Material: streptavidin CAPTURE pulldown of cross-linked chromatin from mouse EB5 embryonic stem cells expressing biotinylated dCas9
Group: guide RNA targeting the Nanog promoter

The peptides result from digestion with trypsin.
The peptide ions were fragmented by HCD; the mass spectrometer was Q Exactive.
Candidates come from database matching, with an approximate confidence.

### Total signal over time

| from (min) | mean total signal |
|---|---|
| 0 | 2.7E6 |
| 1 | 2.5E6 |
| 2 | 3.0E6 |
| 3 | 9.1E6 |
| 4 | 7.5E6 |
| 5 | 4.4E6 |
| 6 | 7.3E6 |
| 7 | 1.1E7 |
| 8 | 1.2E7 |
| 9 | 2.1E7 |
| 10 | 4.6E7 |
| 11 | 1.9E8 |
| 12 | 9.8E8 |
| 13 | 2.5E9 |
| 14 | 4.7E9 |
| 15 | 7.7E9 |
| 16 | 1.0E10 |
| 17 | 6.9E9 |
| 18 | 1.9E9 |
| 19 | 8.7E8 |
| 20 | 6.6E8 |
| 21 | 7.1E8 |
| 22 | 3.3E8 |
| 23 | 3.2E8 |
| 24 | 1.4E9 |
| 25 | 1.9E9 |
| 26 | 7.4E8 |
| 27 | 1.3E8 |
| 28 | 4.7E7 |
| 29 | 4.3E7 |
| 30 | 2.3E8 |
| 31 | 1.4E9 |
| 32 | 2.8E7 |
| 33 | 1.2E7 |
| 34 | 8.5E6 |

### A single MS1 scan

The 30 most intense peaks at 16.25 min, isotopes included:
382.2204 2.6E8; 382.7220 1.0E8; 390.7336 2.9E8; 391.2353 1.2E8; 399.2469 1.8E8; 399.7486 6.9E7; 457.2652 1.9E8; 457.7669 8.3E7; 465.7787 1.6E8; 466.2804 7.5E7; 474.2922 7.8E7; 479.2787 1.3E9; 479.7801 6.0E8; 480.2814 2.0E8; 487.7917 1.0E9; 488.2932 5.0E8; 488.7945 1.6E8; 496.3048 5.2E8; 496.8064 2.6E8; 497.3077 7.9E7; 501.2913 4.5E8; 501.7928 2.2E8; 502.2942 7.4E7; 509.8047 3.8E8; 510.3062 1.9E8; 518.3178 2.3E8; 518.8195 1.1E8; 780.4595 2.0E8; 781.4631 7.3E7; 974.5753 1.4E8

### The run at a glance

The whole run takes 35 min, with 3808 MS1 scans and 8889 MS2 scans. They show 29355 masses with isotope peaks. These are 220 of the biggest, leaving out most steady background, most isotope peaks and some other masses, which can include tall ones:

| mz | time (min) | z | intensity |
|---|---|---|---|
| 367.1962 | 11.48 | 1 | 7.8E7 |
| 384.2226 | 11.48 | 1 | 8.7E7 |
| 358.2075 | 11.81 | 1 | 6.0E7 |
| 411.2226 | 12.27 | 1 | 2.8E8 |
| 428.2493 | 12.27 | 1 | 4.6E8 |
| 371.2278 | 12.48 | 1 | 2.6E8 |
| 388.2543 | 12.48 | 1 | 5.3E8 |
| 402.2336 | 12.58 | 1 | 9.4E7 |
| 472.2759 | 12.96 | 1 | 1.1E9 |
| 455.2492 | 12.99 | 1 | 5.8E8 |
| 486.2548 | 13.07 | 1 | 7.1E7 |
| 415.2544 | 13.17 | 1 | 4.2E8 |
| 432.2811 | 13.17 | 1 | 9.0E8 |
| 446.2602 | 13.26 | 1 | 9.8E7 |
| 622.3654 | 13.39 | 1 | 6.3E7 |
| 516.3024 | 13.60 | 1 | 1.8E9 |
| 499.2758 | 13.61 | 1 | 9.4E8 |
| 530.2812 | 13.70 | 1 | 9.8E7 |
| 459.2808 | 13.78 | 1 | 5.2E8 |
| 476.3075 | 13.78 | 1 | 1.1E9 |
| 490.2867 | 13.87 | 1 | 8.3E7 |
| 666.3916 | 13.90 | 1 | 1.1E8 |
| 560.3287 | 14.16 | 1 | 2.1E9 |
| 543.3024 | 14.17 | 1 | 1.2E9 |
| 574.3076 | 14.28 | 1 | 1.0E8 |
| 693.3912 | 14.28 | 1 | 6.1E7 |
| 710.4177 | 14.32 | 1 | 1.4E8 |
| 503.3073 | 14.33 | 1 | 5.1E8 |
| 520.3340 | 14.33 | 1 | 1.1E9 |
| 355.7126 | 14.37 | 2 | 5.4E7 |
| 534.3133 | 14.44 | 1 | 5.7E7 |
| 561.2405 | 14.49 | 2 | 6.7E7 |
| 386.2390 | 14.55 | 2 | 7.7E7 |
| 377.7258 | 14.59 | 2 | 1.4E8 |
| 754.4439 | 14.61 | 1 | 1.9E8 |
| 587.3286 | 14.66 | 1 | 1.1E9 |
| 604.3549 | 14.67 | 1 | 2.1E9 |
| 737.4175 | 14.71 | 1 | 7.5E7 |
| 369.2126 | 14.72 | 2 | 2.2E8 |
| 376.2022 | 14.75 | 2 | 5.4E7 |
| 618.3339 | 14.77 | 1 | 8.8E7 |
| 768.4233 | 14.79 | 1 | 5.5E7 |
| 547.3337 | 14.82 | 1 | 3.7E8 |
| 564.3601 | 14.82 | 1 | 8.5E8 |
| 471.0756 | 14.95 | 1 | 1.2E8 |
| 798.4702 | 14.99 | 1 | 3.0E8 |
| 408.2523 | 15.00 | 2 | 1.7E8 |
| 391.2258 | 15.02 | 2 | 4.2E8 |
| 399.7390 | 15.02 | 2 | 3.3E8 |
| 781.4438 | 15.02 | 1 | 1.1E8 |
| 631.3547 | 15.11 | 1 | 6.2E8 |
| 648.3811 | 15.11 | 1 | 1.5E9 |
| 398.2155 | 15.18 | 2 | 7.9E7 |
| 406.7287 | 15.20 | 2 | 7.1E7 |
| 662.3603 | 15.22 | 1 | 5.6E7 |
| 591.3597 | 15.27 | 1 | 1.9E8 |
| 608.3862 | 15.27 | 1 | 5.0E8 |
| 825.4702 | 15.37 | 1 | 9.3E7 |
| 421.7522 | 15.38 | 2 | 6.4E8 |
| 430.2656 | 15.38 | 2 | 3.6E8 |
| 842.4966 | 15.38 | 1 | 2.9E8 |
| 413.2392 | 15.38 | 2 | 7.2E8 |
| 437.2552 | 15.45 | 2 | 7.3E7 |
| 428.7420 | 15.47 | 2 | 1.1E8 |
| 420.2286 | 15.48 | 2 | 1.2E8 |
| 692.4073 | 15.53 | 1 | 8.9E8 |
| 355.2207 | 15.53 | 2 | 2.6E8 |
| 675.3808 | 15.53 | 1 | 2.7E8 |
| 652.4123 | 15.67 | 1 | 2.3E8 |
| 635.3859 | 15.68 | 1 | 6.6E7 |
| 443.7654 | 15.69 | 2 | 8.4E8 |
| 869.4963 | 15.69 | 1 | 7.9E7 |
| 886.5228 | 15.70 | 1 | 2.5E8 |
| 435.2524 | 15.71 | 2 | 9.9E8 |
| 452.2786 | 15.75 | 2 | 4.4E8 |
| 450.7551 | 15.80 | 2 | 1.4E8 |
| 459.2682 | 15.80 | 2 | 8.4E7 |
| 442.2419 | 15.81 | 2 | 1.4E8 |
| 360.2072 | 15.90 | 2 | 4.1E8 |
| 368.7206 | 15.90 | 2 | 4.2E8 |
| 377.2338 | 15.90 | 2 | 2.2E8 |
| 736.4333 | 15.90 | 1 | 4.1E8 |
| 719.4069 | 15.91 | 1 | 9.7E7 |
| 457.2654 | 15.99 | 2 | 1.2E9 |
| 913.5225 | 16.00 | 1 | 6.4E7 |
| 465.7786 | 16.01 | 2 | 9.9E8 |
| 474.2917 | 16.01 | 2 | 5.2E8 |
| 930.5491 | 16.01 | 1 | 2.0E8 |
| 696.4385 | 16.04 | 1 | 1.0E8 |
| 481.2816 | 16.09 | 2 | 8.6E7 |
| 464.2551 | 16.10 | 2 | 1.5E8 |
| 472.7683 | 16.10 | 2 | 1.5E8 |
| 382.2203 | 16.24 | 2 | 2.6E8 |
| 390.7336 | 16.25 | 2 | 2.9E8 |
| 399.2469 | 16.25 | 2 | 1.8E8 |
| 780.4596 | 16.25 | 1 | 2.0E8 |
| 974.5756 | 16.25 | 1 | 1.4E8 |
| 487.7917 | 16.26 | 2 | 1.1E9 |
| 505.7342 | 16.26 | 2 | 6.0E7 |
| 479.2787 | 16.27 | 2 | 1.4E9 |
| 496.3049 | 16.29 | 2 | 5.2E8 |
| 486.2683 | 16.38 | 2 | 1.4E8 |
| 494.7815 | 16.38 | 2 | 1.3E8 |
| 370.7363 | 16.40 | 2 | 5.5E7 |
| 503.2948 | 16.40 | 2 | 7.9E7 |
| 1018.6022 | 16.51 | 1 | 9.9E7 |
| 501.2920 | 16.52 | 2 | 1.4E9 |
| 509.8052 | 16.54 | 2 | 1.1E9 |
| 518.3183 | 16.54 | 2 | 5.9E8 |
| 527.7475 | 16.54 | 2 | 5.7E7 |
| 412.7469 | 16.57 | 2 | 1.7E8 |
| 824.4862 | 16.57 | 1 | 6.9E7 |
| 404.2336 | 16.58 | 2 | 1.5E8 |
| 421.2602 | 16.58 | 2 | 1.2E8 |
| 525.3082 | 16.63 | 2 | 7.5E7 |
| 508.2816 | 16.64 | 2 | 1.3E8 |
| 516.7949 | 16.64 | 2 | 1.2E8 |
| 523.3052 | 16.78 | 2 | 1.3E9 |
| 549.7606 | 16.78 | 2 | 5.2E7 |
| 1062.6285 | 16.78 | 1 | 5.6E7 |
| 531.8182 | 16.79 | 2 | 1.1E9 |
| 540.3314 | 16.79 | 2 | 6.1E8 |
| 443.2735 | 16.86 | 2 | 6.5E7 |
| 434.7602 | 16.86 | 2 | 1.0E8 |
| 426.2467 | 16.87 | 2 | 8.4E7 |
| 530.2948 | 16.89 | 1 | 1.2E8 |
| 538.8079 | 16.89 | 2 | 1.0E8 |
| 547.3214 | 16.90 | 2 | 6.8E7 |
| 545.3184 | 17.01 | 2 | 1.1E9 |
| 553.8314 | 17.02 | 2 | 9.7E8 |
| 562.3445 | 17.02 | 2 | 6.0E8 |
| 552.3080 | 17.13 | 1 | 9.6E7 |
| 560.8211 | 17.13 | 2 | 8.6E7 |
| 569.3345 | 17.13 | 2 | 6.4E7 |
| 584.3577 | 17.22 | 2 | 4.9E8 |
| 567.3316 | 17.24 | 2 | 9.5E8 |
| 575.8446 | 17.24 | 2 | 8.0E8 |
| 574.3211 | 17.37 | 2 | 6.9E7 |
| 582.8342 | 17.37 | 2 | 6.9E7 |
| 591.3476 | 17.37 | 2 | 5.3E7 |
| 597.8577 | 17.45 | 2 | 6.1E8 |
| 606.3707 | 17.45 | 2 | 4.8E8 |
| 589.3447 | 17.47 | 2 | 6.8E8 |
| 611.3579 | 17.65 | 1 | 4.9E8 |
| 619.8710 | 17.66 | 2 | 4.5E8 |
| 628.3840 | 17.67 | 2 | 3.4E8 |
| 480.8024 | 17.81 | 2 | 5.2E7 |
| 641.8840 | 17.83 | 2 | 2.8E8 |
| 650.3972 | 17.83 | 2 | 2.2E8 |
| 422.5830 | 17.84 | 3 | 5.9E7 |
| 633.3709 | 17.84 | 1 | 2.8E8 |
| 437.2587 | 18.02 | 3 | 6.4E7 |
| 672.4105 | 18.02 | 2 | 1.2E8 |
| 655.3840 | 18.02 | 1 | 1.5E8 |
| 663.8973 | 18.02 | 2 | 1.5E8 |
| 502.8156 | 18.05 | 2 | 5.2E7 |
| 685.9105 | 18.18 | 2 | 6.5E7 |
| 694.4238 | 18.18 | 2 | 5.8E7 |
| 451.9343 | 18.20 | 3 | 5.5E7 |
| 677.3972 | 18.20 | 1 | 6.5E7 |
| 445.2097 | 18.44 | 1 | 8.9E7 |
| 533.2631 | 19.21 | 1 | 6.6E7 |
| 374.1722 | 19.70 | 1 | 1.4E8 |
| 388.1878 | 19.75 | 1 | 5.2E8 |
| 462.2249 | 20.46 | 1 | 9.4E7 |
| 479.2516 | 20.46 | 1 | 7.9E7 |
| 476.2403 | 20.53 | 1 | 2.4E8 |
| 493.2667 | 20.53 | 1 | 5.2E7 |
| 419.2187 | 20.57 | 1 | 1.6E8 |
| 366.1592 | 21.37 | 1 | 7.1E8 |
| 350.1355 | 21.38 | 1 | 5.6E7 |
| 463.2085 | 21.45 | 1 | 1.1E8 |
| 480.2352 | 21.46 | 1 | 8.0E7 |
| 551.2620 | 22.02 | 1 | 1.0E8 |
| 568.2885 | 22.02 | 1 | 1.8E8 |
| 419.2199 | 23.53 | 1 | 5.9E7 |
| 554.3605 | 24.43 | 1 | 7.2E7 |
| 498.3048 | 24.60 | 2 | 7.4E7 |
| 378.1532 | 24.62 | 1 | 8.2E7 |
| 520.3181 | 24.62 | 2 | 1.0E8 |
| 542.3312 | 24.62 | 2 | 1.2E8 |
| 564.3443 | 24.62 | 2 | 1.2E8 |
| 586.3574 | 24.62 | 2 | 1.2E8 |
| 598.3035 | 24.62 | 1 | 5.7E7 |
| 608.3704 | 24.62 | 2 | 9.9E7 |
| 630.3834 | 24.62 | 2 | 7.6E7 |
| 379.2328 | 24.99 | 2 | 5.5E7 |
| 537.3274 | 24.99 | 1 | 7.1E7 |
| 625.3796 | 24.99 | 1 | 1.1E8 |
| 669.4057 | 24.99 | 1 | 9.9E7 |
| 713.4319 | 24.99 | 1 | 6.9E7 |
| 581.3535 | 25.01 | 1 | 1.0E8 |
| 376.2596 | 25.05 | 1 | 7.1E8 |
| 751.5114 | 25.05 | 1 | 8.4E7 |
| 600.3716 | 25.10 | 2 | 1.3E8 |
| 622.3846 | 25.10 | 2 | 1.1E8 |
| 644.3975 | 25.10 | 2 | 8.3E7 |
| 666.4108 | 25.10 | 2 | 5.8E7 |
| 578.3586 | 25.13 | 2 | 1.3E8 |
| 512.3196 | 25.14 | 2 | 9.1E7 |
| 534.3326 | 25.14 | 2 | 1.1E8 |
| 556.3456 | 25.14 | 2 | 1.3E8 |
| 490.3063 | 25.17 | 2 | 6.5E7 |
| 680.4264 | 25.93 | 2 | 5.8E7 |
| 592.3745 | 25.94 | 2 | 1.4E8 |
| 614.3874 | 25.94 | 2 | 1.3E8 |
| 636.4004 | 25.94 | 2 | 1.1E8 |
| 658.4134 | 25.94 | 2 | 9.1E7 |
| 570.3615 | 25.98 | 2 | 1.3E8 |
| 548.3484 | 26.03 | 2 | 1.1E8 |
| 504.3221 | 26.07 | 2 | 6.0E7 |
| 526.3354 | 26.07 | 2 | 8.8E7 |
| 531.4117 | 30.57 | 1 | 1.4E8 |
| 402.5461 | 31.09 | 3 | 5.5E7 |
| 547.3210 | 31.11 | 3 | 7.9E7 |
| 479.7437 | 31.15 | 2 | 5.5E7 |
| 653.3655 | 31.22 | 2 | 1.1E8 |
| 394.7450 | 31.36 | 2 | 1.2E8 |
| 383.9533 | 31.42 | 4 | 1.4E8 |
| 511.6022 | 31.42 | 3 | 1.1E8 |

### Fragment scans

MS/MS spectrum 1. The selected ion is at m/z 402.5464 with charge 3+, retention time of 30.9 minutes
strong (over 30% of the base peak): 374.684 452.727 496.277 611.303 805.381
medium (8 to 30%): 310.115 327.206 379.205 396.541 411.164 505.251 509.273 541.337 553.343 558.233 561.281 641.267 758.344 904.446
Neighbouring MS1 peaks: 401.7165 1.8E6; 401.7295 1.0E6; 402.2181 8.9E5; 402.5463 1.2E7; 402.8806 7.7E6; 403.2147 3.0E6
Assigned peaks:
  496.28 y4
  611.30 y5 +D
  374.68 y6++ +H
  805.38 y7 +G
  904.45 y8 +V
  452.73 y8++
  509.27 y9++ +L
  396.54 prec-H2O+++
  310.12 int GHD
  411.16 int GHDT
Assignment: STLVGHDTFTK
Probability: 99%
Source protein: Streptavidin (P22629, Streptomyces avidinii), a common contaminant

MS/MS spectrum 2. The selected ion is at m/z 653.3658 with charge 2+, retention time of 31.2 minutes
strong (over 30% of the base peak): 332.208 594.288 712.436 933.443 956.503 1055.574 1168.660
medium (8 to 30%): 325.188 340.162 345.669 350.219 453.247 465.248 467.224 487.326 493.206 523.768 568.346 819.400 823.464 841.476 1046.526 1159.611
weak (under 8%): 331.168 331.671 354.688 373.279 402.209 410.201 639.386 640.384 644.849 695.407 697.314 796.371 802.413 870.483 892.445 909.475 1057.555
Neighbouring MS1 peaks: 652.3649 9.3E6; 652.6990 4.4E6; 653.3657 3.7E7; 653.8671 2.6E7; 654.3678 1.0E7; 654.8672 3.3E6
Assigned peaks:
  373.28 y3 +LIK
  487.33 y4 +N
  712.44 y6 +PQ
  841.48 y7 +E
  956.50 y8 +D
  1055.57 y9 +V
  1168.66 y10 +L
  350.22 b3 +HLV
  465.25 b4 +D
  594.29 b5 +E
  819.40 b7 +PQ
  410.20 b7++
  933.44 b8 +N
  467.22 b8++
  1046.53 b9 +L
  523.77 b9++
  1159.61 b10 +I
  695.41 y6-NH3
  823.46 y7-H2O
  332.21 b3-H2O
  644.85 prec-NH3++
  340.16 int PQN
  453.25 int PQNL
Assignment: HLVDEPQNLIK
Probability: 99%
Source protein: Albumin (ALB, P02769, Bos taurus), a common contaminant

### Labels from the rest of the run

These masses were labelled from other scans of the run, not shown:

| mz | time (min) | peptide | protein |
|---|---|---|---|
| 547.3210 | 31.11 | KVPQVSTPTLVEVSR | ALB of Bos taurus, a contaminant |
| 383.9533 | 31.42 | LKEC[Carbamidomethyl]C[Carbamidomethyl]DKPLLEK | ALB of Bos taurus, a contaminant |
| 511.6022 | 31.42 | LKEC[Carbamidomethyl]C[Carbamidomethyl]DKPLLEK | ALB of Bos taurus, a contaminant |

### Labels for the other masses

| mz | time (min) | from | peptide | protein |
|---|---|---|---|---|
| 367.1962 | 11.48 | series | probably an ethoxylated polymer, in a series 44.026 Da apart in neutral mass | - |
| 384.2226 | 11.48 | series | probably an ethoxylated polymer, in a series 44.026 Da apart in neutral mass | - |
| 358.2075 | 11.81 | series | probably an ethoxylated polymer, in a series 44.026 Da apart in neutral mass | - |
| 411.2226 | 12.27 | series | probably an ethoxylated polymer, in a series 44.026 Da apart in neutral mass | - |
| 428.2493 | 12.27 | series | probably an ethoxylated polymer, in a series 44.026 Da apart in neutral mass | - |
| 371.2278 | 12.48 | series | probably an ethoxylated polymer, in a series 44.026 Da apart in neutral mass | - |
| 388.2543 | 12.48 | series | probably an ethoxylated polymer, in a series 44.026 Da apart in neutral mass | - |
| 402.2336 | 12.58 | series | probably an ethoxylated polymer, in a series 44.026 Da apart in neutral mass | - |
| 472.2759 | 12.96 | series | probably an ethoxylated polymer, in a series 44.026 Da apart in neutral mass | - |
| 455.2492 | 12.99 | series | probably an ethoxylated polymer, in a series 44.026 Da apart in neutral mass | - |
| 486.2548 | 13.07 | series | probably an ethoxylated polymer, in a series 44.026 Da apart in neutral mass | - |
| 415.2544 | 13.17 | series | probably an ethoxylated polymer, in a series 44.026 Da apart in neutral mass | - |
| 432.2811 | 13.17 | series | probably an ethoxylated polymer, in a series 44.026 Da apart in neutral mass | - |
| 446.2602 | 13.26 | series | probably an ethoxylated polymer, in a series 44.026 Da apart in neutral mass | - |
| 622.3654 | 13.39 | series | probably an ethoxylated polymer, in a series 44.026 Da apart in neutral mass | - |
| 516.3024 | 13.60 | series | probably an ethoxylated polymer, in a series 44.026 Da apart in neutral mass | - |
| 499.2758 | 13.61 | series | probably an ethoxylated polymer, in a series 44.026 Da apart in neutral mass | - |
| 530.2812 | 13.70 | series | probably an ethoxylated polymer, in a series 44.026 Da apart in neutral mass | - |
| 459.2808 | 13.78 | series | probably an ethoxylated polymer, in a series 44.026 Da apart in neutral mass | - |
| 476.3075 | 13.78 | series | probably an ethoxylated polymer, in a series 44.026 Da apart in neutral mass | - |
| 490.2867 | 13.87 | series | probably an ethoxylated polymer, in a series 44.026 Da apart in neutral mass | - |
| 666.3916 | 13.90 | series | probably an ethoxylated polymer, in a series 44.026 Da apart in neutral mass | - |
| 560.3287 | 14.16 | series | probably an ethoxylated polymer, in a series 44.026 Da apart in neutral mass | - |
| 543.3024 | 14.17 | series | probably an ethoxylated polymer, in a series 44.026 Da apart in neutral mass | - |
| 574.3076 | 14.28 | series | probably an ethoxylated polymer, in a series 44.026 Da apart in neutral mass | - |
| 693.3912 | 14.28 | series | probably an ethoxylated polymer, in a series 44.026 Da apart in neutral mass | - |
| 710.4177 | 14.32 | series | probably an ethoxylated polymer, in a series 44.026 Da apart in neutral mass | - |
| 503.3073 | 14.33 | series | probably an ethoxylated polymer, in a series 44.026 Da apart in neutral mass | - |
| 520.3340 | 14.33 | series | probably an ethoxylated polymer, in a series 44.026 Da apart in neutral mass | - |
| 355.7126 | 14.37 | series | probably an ethoxylated polymer, in a series 44.026 Da apart in neutral mass | - |
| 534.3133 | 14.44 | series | probably an ethoxylated polymer, in a series 44.026 Da apart in neutral mass | - |
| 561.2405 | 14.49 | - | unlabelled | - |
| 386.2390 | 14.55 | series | probably an ethoxylated polymer, in a series 44.026 Da apart in neutral mass | - |
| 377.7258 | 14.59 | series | probably an ethoxylated polymer, in a series 44.026 Da apart in neutral mass | - |
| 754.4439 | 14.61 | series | probably an ethoxylated polymer, in a series 44.026 Da apart in neutral mass | - |
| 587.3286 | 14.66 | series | probably an ethoxylated polymer, in a series 44.026 Da apart in neutral mass | - |
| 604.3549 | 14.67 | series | probably an ethoxylated polymer, in a series 44.026 Da apart in neutral mass | - |
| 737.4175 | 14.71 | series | probably an ethoxylated polymer, in a series 44.026 Da apart in neutral mass | - |
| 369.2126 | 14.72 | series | probably an ethoxylated polymer, in a series 44.026 Da apart in neutral mass | - |
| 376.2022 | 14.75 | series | probably an ethoxylated polymer, in a series 44.026 Da apart in neutral mass | - |
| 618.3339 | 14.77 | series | probably an ethoxylated polymer, in a series 44.026 Da apart in neutral mass | - |
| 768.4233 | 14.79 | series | probably an ethoxylated polymer, in a series 44.026 Da apart in neutral mass | - |
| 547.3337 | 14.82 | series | probably an ethoxylated polymer, in a series 44.026 Da apart in neutral mass | - |
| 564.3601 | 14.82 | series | probably an ethoxylated polymer, in a series 44.026 Da apart in neutral mass | - |
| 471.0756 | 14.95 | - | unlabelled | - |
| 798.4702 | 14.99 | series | probably an ethoxylated polymer, in a series 44.026 Da apart in neutral mass | - |
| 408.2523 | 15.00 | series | probably an ethoxylated polymer, in a series 44.026 Da apart in neutral mass | - |
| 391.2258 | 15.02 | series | probably an ethoxylated polymer, in a series 44.026 Da apart in neutral mass | - |
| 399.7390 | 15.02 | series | probably an ethoxylated polymer, in a series 44.026 Da apart in neutral mass | - |
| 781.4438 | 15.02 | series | probably an ethoxylated polymer, in a series 44.026 Da apart in neutral mass | - |
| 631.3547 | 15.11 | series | probably an ethoxylated polymer, in a series 44.026 Da apart in neutral mass | - |
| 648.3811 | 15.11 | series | probably an ethoxylated polymer, in a series 44.026 Da apart in neutral mass | - |
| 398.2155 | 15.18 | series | probably an ethoxylated polymer, in a series 44.026 Da apart in neutral mass | - |
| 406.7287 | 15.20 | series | probably an ethoxylated polymer, in a series 44.026 Da apart in neutral mass | - |
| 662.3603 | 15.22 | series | probably an ethoxylated polymer, in a series 44.026 Da apart in neutral mass | - |
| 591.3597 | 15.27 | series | probably an ethoxylated polymer, in a series 44.026 Da apart in neutral mass | - |
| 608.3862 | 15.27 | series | probably an ethoxylated polymer, in a series 44.026 Da apart in neutral mass | - |
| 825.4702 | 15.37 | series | probably an ethoxylated polymer, in a series 44.026 Da apart in neutral mass | - |
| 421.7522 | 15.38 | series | probably an ethoxylated polymer, in a series 44.026 Da apart in neutral mass | - |
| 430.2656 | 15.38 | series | probably an ethoxylated polymer, in a series 44.026 Da apart in neutral mass | - |
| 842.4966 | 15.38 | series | probably an ethoxylated polymer, in a series 44.026 Da apart in neutral mass | - |
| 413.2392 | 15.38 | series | probably an ethoxylated polymer, in a series 44.026 Da apart in neutral mass | - |
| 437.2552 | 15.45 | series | probably an ethoxylated polymer, in a series 44.026 Da apart in neutral mass | - |
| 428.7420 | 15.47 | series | probably an ethoxylated polymer, in a series 44.026 Da apart in neutral mass | - |
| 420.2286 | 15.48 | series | probably an ethoxylated polymer, in a series 44.026 Da apart in neutral mass | - |
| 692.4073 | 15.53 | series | probably an ethoxylated polymer, in a series 44.026 Da apart in neutral mass | - |
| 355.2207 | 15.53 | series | probably an ethoxylated polymer, in a series 44.026 Da apart in neutral mass | - |
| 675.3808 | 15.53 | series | probably an ethoxylated polymer, in a series 44.026 Da apart in neutral mass | - |
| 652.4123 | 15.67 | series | probably an ethoxylated polymer, in a series 44.026 Da apart in neutral mass | - |
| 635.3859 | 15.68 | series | probably an ethoxylated polymer, in a series 44.026 Da apart in neutral mass | - |
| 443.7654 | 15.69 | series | probably an ethoxylated polymer, in a series 44.026 Da apart in neutral mass | - |
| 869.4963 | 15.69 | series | probably an ethoxylated polymer, in a series 44.026 Da apart in neutral mass | - |
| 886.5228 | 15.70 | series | probably an ethoxylated polymer, in a series 44.026 Da apart in neutral mass | - |
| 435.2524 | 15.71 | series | probably an ethoxylated polymer, in a series 44.026 Da apart in neutral mass | - |
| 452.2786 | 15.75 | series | probably an ethoxylated polymer, in a series 44.026 Da apart in neutral mass | - |
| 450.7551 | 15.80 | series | probably an ethoxylated polymer, in a series 44.026 Da apart in neutral mass | - |
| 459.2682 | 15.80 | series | probably an ethoxylated polymer, in a series 44.026 Da apart in neutral mass | - |
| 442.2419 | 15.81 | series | probably an ethoxylated polymer, in a series 44.026 Da apart in neutral mass | - |
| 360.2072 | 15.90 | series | probably an ethoxylated polymer, in a series 44.026 Da apart in neutral mass | - |
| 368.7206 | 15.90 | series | probably an ethoxylated polymer, in a series 44.026 Da apart in neutral mass | - |
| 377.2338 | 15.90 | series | probably an ethoxylated polymer, in a series 44.026 Da apart in neutral mass | - |
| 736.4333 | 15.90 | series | probably an ethoxylated polymer, in a series 44.026 Da apart in neutral mass | - |
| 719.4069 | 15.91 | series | probably an ethoxylated polymer, in a series 44.026 Da apart in neutral mass | - |
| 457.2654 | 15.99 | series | probably an ethoxylated polymer, in a series 44.026 Da apart in neutral mass | - |
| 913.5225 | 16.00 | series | probably an ethoxylated polymer, in a series 44.026 Da apart in neutral mass | - |
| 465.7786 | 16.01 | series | probably an ethoxylated polymer, in a series 44.026 Da apart in neutral mass | - |
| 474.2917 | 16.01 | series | probably an ethoxylated polymer, in a series 44.026 Da apart in neutral mass | - |
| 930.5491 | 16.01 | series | probably an ethoxylated polymer, in a series 44.026 Da apart in neutral mass | - |
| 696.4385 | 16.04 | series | probably an ethoxylated polymer, in a series 44.026 Da apart in neutral mass | - |
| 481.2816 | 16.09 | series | probably an ethoxylated polymer, in a series 44.026 Da apart in neutral mass | - |
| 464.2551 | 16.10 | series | probably an ethoxylated polymer, in a series 44.026 Da apart in neutral mass | - |
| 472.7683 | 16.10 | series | probably an ethoxylated polymer, in a series 44.026 Da apart in neutral mass | - |
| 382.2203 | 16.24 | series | probably an ethoxylated polymer, in a series 44.026 Da apart in neutral mass | - |
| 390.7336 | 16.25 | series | probably an ethoxylated polymer, in a series 44.026 Da apart in neutral mass | - |
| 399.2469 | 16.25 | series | probably an ethoxylated polymer, in a series 44.026 Da apart in neutral mass | - |
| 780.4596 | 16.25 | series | probably an ethoxylated polymer, in a series 44.026 Da apart in neutral mass | - |
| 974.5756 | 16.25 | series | probably an ethoxylated polymer, in a series 44.026 Da apart in neutral mass | - |
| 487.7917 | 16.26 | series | probably an ethoxylated polymer, in a series 44.026 Da apart in neutral mass | - |
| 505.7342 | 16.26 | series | probably an ethoxylated polymer, in a series 44.026 Da apart in neutral mass | - |
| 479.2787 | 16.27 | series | probably an ethoxylated polymer, in a series 44.026 Da apart in neutral mass | - |
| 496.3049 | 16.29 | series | probably an ethoxylated polymer, in a series 44.026 Da apart in neutral mass | - |
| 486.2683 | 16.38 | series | probably an ethoxylated polymer, in a series 44.026 Da apart in neutral mass | - |
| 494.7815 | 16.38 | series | probably an ethoxylated polymer, in a series 44.026 Da apart in neutral mass | - |
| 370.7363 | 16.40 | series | probably an ethoxylated polymer, in a series 44.026 Da apart in neutral mass | - |
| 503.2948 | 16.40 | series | probably an ethoxylated polymer, in a series 44.026 Da apart in neutral mass | - |
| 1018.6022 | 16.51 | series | probably an ethoxylated polymer, in a series 44.026 Da apart in neutral mass | - |
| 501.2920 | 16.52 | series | probably an ethoxylated polymer, in a series 44.026 Da apart in neutral mass | - |
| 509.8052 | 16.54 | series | probably an ethoxylated polymer, in a series 44.026 Da apart in neutral mass | - |
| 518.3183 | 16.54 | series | probably an ethoxylated polymer, in a series 44.026 Da apart in neutral mass | - |
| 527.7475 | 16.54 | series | probably an ethoxylated polymer, in a series 44.026 Da apart in neutral mass | - |
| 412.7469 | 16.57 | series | probably an ethoxylated polymer, in a series 44.026 Da apart in neutral mass | - |
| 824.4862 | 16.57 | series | probably an ethoxylated polymer, in a series 44.026 Da apart in neutral mass | - |
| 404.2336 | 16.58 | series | probably an ethoxylated polymer, in a series 44.026 Da apart in neutral mass | - |
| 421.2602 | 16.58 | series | probably an ethoxylated polymer, in a series 44.026 Da apart in neutral mass | - |
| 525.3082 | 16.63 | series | probably an ethoxylated polymer, in a series 44.026 Da apart in neutral mass | - |
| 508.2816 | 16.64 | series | probably an ethoxylated polymer, in a series 44.026 Da apart in neutral mass | - |
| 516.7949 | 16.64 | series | probably an ethoxylated polymer, in a series 44.026 Da apart in neutral mass | - |
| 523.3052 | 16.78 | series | probably an ethoxylated polymer, in a series 44.026 Da apart in neutral mass | - |
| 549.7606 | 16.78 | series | probably an ethoxylated polymer, in a series 44.026 Da apart in neutral mass | - |
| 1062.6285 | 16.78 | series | probably an ethoxylated polymer, in a series 44.026 Da apart in neutral mass | - |
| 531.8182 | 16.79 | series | probably an ethoxylated polymer, in a series 44.026 Da apart in neutral mass | - |
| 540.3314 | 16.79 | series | probably an ethoxylated polymer, in a series 44.026 Da apart in neutral mass | - |
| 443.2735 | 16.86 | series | probably an ethoxylated polymer, in a series 44.026 Da apart in neutral mass | - |
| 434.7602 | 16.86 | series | probably an ethoxylated polymer, in a series 44.026 Da apart in neutral mass | - |
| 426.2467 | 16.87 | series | probably an ethoxylated polymer, in a series 44.026 Da apart in neutral mass | - |
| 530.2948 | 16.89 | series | probably an ethoxylated polymer, in a series 44.026 Da apart in neutral mass | - |
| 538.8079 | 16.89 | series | probably an ethoxylated polymer, in a series 44.026 Da apart in neutral mass | - |
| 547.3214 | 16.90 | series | probably an ethoxylated polymer, in a series 44.026 Da apart in neutral mass | - |
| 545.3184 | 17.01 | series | probably an ethoxylated polymer, in a series 44.026 Da apart in neutral mass | - |
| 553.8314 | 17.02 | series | probably an ethoxylated polymer, in a series 44.026 Da apart in neutral mass | - |
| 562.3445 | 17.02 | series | probably an ethoxylated polymer, in a series 44.026 Da apart in neutral mass | - |
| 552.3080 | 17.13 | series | probably an ethoxylated polymer, in a series 44.026 Da apart in neutral mass | - |
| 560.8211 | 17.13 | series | probably an ethoxylated polymer, in a series 44.026 Da apart in neutral mass | - |
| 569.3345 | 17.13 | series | probably an ethoxylated polymer, in a series 44.026 Da apart in neutral mass | - |
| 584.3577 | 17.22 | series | probably an ethoxylated polymer, in a series 44.026 Da apart in neutral mass | - |
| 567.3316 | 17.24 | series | probably an ethoxylated polymer, in a series 44.026 Da apart in neutral mass | - |
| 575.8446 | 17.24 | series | probably an ethoxylated polymer, in a series 44.026 Da apart in neutral mass | - |
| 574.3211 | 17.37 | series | probably an ethoxylated polymer, in a series 44.026 Da apart in neutral mass | - |
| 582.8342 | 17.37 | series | probably an ethoxylated polymer, in a series 44.026 Da apart in neutral mass | - |
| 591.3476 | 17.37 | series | probably an ethoxylated polymer, in a series 44.026 Da apart in neutral mass | - |
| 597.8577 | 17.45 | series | probably an ethoxylated polymer, in a series 44.026 Da apart in neutral mass | - |
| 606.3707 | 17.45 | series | probably an ethoxylated polymer, in a series 44.026 Da apart in neutral mass | - |
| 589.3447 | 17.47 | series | probably an ethoxylated polymer, in a series 44.026 Da apart in neutral mass | - |
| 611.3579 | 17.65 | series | probably an ethoxylated polymer, in a series 44.026 Da apart in neutral mass | - |
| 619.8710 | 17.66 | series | probably an ethoxylated polymer, in a series 44.026 Da apart in neutral mass | - |
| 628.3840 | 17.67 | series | probably an ethoxylated polymer, in a series 44.026 Da apart in neutral mass | - |
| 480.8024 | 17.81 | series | probably an ethoxylated polymer, in a series 44.026 Da apart in neutral mass | - |
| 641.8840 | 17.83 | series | probably an ethoxylated polymer, in a series 44.026 Da apart in neutral mass | - |
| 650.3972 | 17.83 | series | probably an ethoxylated polymer, in a series 44.026 Da apart in neutral mass | - |
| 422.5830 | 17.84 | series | probably an ethoxylated polymer, in a series 44.026 Da apart in neutral mass | - |
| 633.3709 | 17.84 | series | probably an ethoxylated polymer, in a series 44.026 Da apart in neutral mass | - |
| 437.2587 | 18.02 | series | probably an ethoxylated polymer, in a series 44.026 Da apart in neutral mass | - |
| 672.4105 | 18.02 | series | probably an ethoxylated polymer, in a series 44.026 Da apart in neutral mass | - |
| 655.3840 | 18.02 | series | probably an ethoxylated polymer, in a series 44.026 Da apart in neutral mass | - |
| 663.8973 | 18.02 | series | probably an ethoxylated polymer, in a series 44.026 Da apart in neutral mass | - |
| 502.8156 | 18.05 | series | probably an ethoxylated polymer, in a series 44.026 Da apart in neutral mass | - |
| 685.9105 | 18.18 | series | probably an ethoxylated polymer, in a series 44.026 Da apart in neutral mass | - |
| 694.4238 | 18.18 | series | probably an ethoxylated polymer, in a series 44.026 Da apart in neutral mass | - |
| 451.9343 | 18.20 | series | probably an ethoxylated polymer, in a series 44.026 Da apart in neutral mass | - |
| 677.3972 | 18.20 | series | probably an ethoxylated polymer, in a series 44.026 Da apart in neutral mass | - |
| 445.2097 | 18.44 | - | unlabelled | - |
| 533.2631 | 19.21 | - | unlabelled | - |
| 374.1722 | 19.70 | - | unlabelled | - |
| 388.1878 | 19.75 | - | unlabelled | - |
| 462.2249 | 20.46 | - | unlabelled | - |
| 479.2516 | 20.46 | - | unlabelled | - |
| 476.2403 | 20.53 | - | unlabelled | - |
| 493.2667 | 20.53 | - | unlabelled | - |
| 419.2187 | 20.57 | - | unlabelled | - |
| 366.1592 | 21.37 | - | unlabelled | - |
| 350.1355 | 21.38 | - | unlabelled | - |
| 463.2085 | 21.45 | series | probably an ethoxylated polymer, in a series 44.026 Da apart in neutral mass | - |
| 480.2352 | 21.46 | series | probably an ethoxylated polymer, in a series 44.026 Da apart in neutral mass | - |
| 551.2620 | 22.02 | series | probably an ethoxylated polymer, in a series 44.026 Da apart in neutral mass | - |
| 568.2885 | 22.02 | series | probably an ethoxylated polymer, in a series 44.026 Da apart in neutral mass | - |
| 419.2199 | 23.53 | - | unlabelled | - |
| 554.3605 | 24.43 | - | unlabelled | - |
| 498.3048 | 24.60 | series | probably an ethoxylated polymer, in a series 44.026 Da apart in neutral mass | - |
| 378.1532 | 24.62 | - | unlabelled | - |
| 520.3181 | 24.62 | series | probably an ethoxylated polymer, in a series 44.026 Da apart in neutral mass | - |
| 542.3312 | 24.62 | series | probably an ethoxylated polymer, in a series 44.026 Da apart in neutral mass | - |
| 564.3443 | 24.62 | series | probably an ethoxylated polymer, in a series 44.026 Da apart in neutral mass | - |
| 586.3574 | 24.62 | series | probably an ethoxylated polymer, in a series 44.026 Da apart in neutral mass | - |
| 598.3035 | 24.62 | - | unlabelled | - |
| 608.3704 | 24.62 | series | probably an ethoxylated polymer, in a series 44.026 Da apart in neutral mass | - |
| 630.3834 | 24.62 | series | probably an ethoxylated polymer, in a series 44.026 Da apart in neutral mass | - |
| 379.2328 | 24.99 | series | probably an ethoxylated polymer, in a series 44.026 Da apart in neutral mass | - |
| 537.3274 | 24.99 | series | probably an ethoxylated polymer, in a series 44.026 Da apart in neutral mass | - |
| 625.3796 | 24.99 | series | probably an ethoxylated polymer, in a series 44.026 Da apart in neutral mass | - |
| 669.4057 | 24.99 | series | probably an ethoxylated polymer, in a series 44.026 Da apart in neutral mass | - |
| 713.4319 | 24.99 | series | probably an ethoxylated polymer, in a series 44.026 Da apart in neutral mass | - |
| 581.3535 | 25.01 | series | probably an ethoxylated polymer, in a series 44.026 Da apart in neutral mass | - |
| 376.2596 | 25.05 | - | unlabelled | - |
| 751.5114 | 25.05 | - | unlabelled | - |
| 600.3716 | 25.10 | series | probably an ethoxylated polymer, in a series 44.026 Da apart in neutral mass | - |
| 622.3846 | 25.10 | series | probably an ethoxylated polymer, in a series 44.026 Da apart in neutral mass | - |
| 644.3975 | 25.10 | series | probably an ethoxylated polymer, in a series 44.026 Da apart in neutral mass | - |
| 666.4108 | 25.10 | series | probably an ethoxylated polymer, in a series 44.026 Da apart in neutral mass | - |
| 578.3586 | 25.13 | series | probably an ethoxylated polymer, in a series 44.026 Da apart in neutral mass | - |
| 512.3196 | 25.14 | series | probably an ethoxylated polymer, in a series 44.026 Da apart in neutral mass | - |
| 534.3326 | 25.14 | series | probably an ethoxylated polymer, in a series 44.026 Da apart in neutral mass | - |
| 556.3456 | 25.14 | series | probably an ethoxylated polymer, in a series 44.026 Da apart in neutral mass | - |
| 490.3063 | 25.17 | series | probably an ethoxylated polymer, in a series 44.026 Da apart in neutral mass | - |
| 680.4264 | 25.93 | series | probably an ethoxylated polymer, in a series 44.026 Da apart in neutral mass | - |
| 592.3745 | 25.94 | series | probably an ethoxylated polymer, in a series 44.026 Da apart in neutral mass | - |
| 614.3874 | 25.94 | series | probably an ethoxylated polymer, in a series 44.026 Da apart in neutral mass | - |
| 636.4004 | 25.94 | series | probably an ethoxylated polymer, in a series 44.026 Da apart in neutral mass | - |
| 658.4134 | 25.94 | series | probably an ethoxylated polymer, in a series 44.026 Da apart in neutral mass | - |
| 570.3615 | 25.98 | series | probably an ethoxylated polymer, in a series 44.026 Da apart in neutral mass | - |
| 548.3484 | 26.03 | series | probably an ethoxylated polymer, in a series 44.026 Da apart in neutral mass | - |
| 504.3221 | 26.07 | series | probably an ethoxylated polymer, in a series 44.026 Da apart in neutral mass | - |
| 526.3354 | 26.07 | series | probably an ethoxylated polymer, in a series 44.026 Da apart in neutral mass | - |
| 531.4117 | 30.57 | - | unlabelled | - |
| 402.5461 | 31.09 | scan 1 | STLVGHDTFTK | Streptavidin (P22629) of Streptomyces avidinii, a contaminant |
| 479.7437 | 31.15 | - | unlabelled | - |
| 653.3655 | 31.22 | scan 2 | HLVDEPQNLIK | ALB of Bos taurus, a contaminant |
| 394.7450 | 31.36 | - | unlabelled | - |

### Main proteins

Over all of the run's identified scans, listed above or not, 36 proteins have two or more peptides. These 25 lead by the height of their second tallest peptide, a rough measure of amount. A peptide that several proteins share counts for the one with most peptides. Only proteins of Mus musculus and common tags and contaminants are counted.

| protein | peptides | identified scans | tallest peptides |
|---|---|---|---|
| Albumin (ALB, P02769, Bos taurus), a common contaminant | 29 | 85 | 1.4E8 1.1E8 9.2E7 |
| Histone H3.2 (H3c2, P84228) (or a close relative) | 7 | 9 | 1.2E8 1.4E7 7.7E6 |
| Histone H2A type 1-B (H2ac4, C0HKE1) (or a close relative) | 7 | 11 | 1.8E8 1.1E7 7.6E6 |
| Histone H4 (H4c1, P62806) | 6 | 7 | 2.1E7 1.1E7 4.5E6 |
| Trypsin (P00761, Sus scrofa), a common contaminant | 3 | 9 | 2.5E7 9.5E6 6.1E6 |
| Histone H2B type 1-C/E/G (H2bc4, Q6ZWY9) (or a close relative) | 6 | 10 | 4.0E7 9.0E6 7.5E6 |
| Histone H1.2 (H1-2, P15864) | 5 | 10 | 3.7E7 7.9E6 6.2E6 |
| Heterogeneous nuclear ribonucleoprotein K (Hnrnpk, P61979) | 3 | 3 | 1.3E7 6.5E6 5.1E6 |
| Histone H1.4 (H1-4, P43274) | 3 | 6 | 6.5E6 5.2E6 2.1E6 |
| Streptavidin (P22629, Streptomyces avidinii), a common contaminant | 2 | 7 | 5.5E7 4.9E6 |
| Elongation factor 1-alpha 1 (Eef1a1, P10126) | 5 | 5 | 1.5E7 4.3E6 9.3E5 |
| Pyruvate carboxylase, mitochondrial (Pc, Q05920) | 3 | 3 | 9.1E6 3.8E6 2.2E5 |
| Tubulin beta-5 chain (Tubb5, P99024) (or a close relative) | 3 | 3 | 5.4E6 3.8E6 4.7E5 |
| Heat shock cognate 71 kDa protein (Hspa8, P63017) | 5 | 8 | 6.4E6 3.1E6 6.8E5 |
| Heat shock protein HSP 90-beta (Hsp90ab1, P11499) | 4 | 5 | 2.8E6 2.4E6 2.3E6 |
| Histone H1.5 (H1-5, P43276) | 3 | 5 | 4.7E6 2.2E6 5.4E5 |
| Probable ATP-dependent RNA helicase DDX5 (Ddx5, Q61656) | 2 | 2 | 5.6E6 1.9E6 |
| Heterogeneous nuclear ribonucleoprotein A3 (Hnrnpa3, Q8BG05) | 5 | 5 | 2.0E6 1.6E6 4.9E5 |
| Heat shock protein HSP 90-alpha (Hsp90aa1, P07901) | 8 | 9 | 3.9E6 1.5E6 1.3E6 |
| Tubulin alpha-1A chain (Tuba1a, P68369) (or a close relative) | 4 | 5 | 4.6E6 1.4E6 3.7E5 |
| Vimentin (Vim, P20152) | 4 | 5 | 3.3E6 1.3E6 7.7E5 |
| Glyceraldehyde-3-phosphate dehydrogenase (Gapdh, P16858) | 4 | 4 | 1.1E6 1.1E6 6.9E5 |
| Ubiquitin-ribosomal protein eS31 fusion protein (Rps27a, P62983) (or a close relative) | 2 | 3 | 1.3E7 8.3E5 |
| Acetyl-CoA carboxylase 1 (Acaca, Q5SWU9) | 3 | 5 | 1.8E7 8.2E5 0 |
| Keratin, type II cytoskeletal 1 (KRT1, P04264, Homo sapiens), a common contaminant | 4 | 4 | 6.9E6 8.2E5 7.8E5 |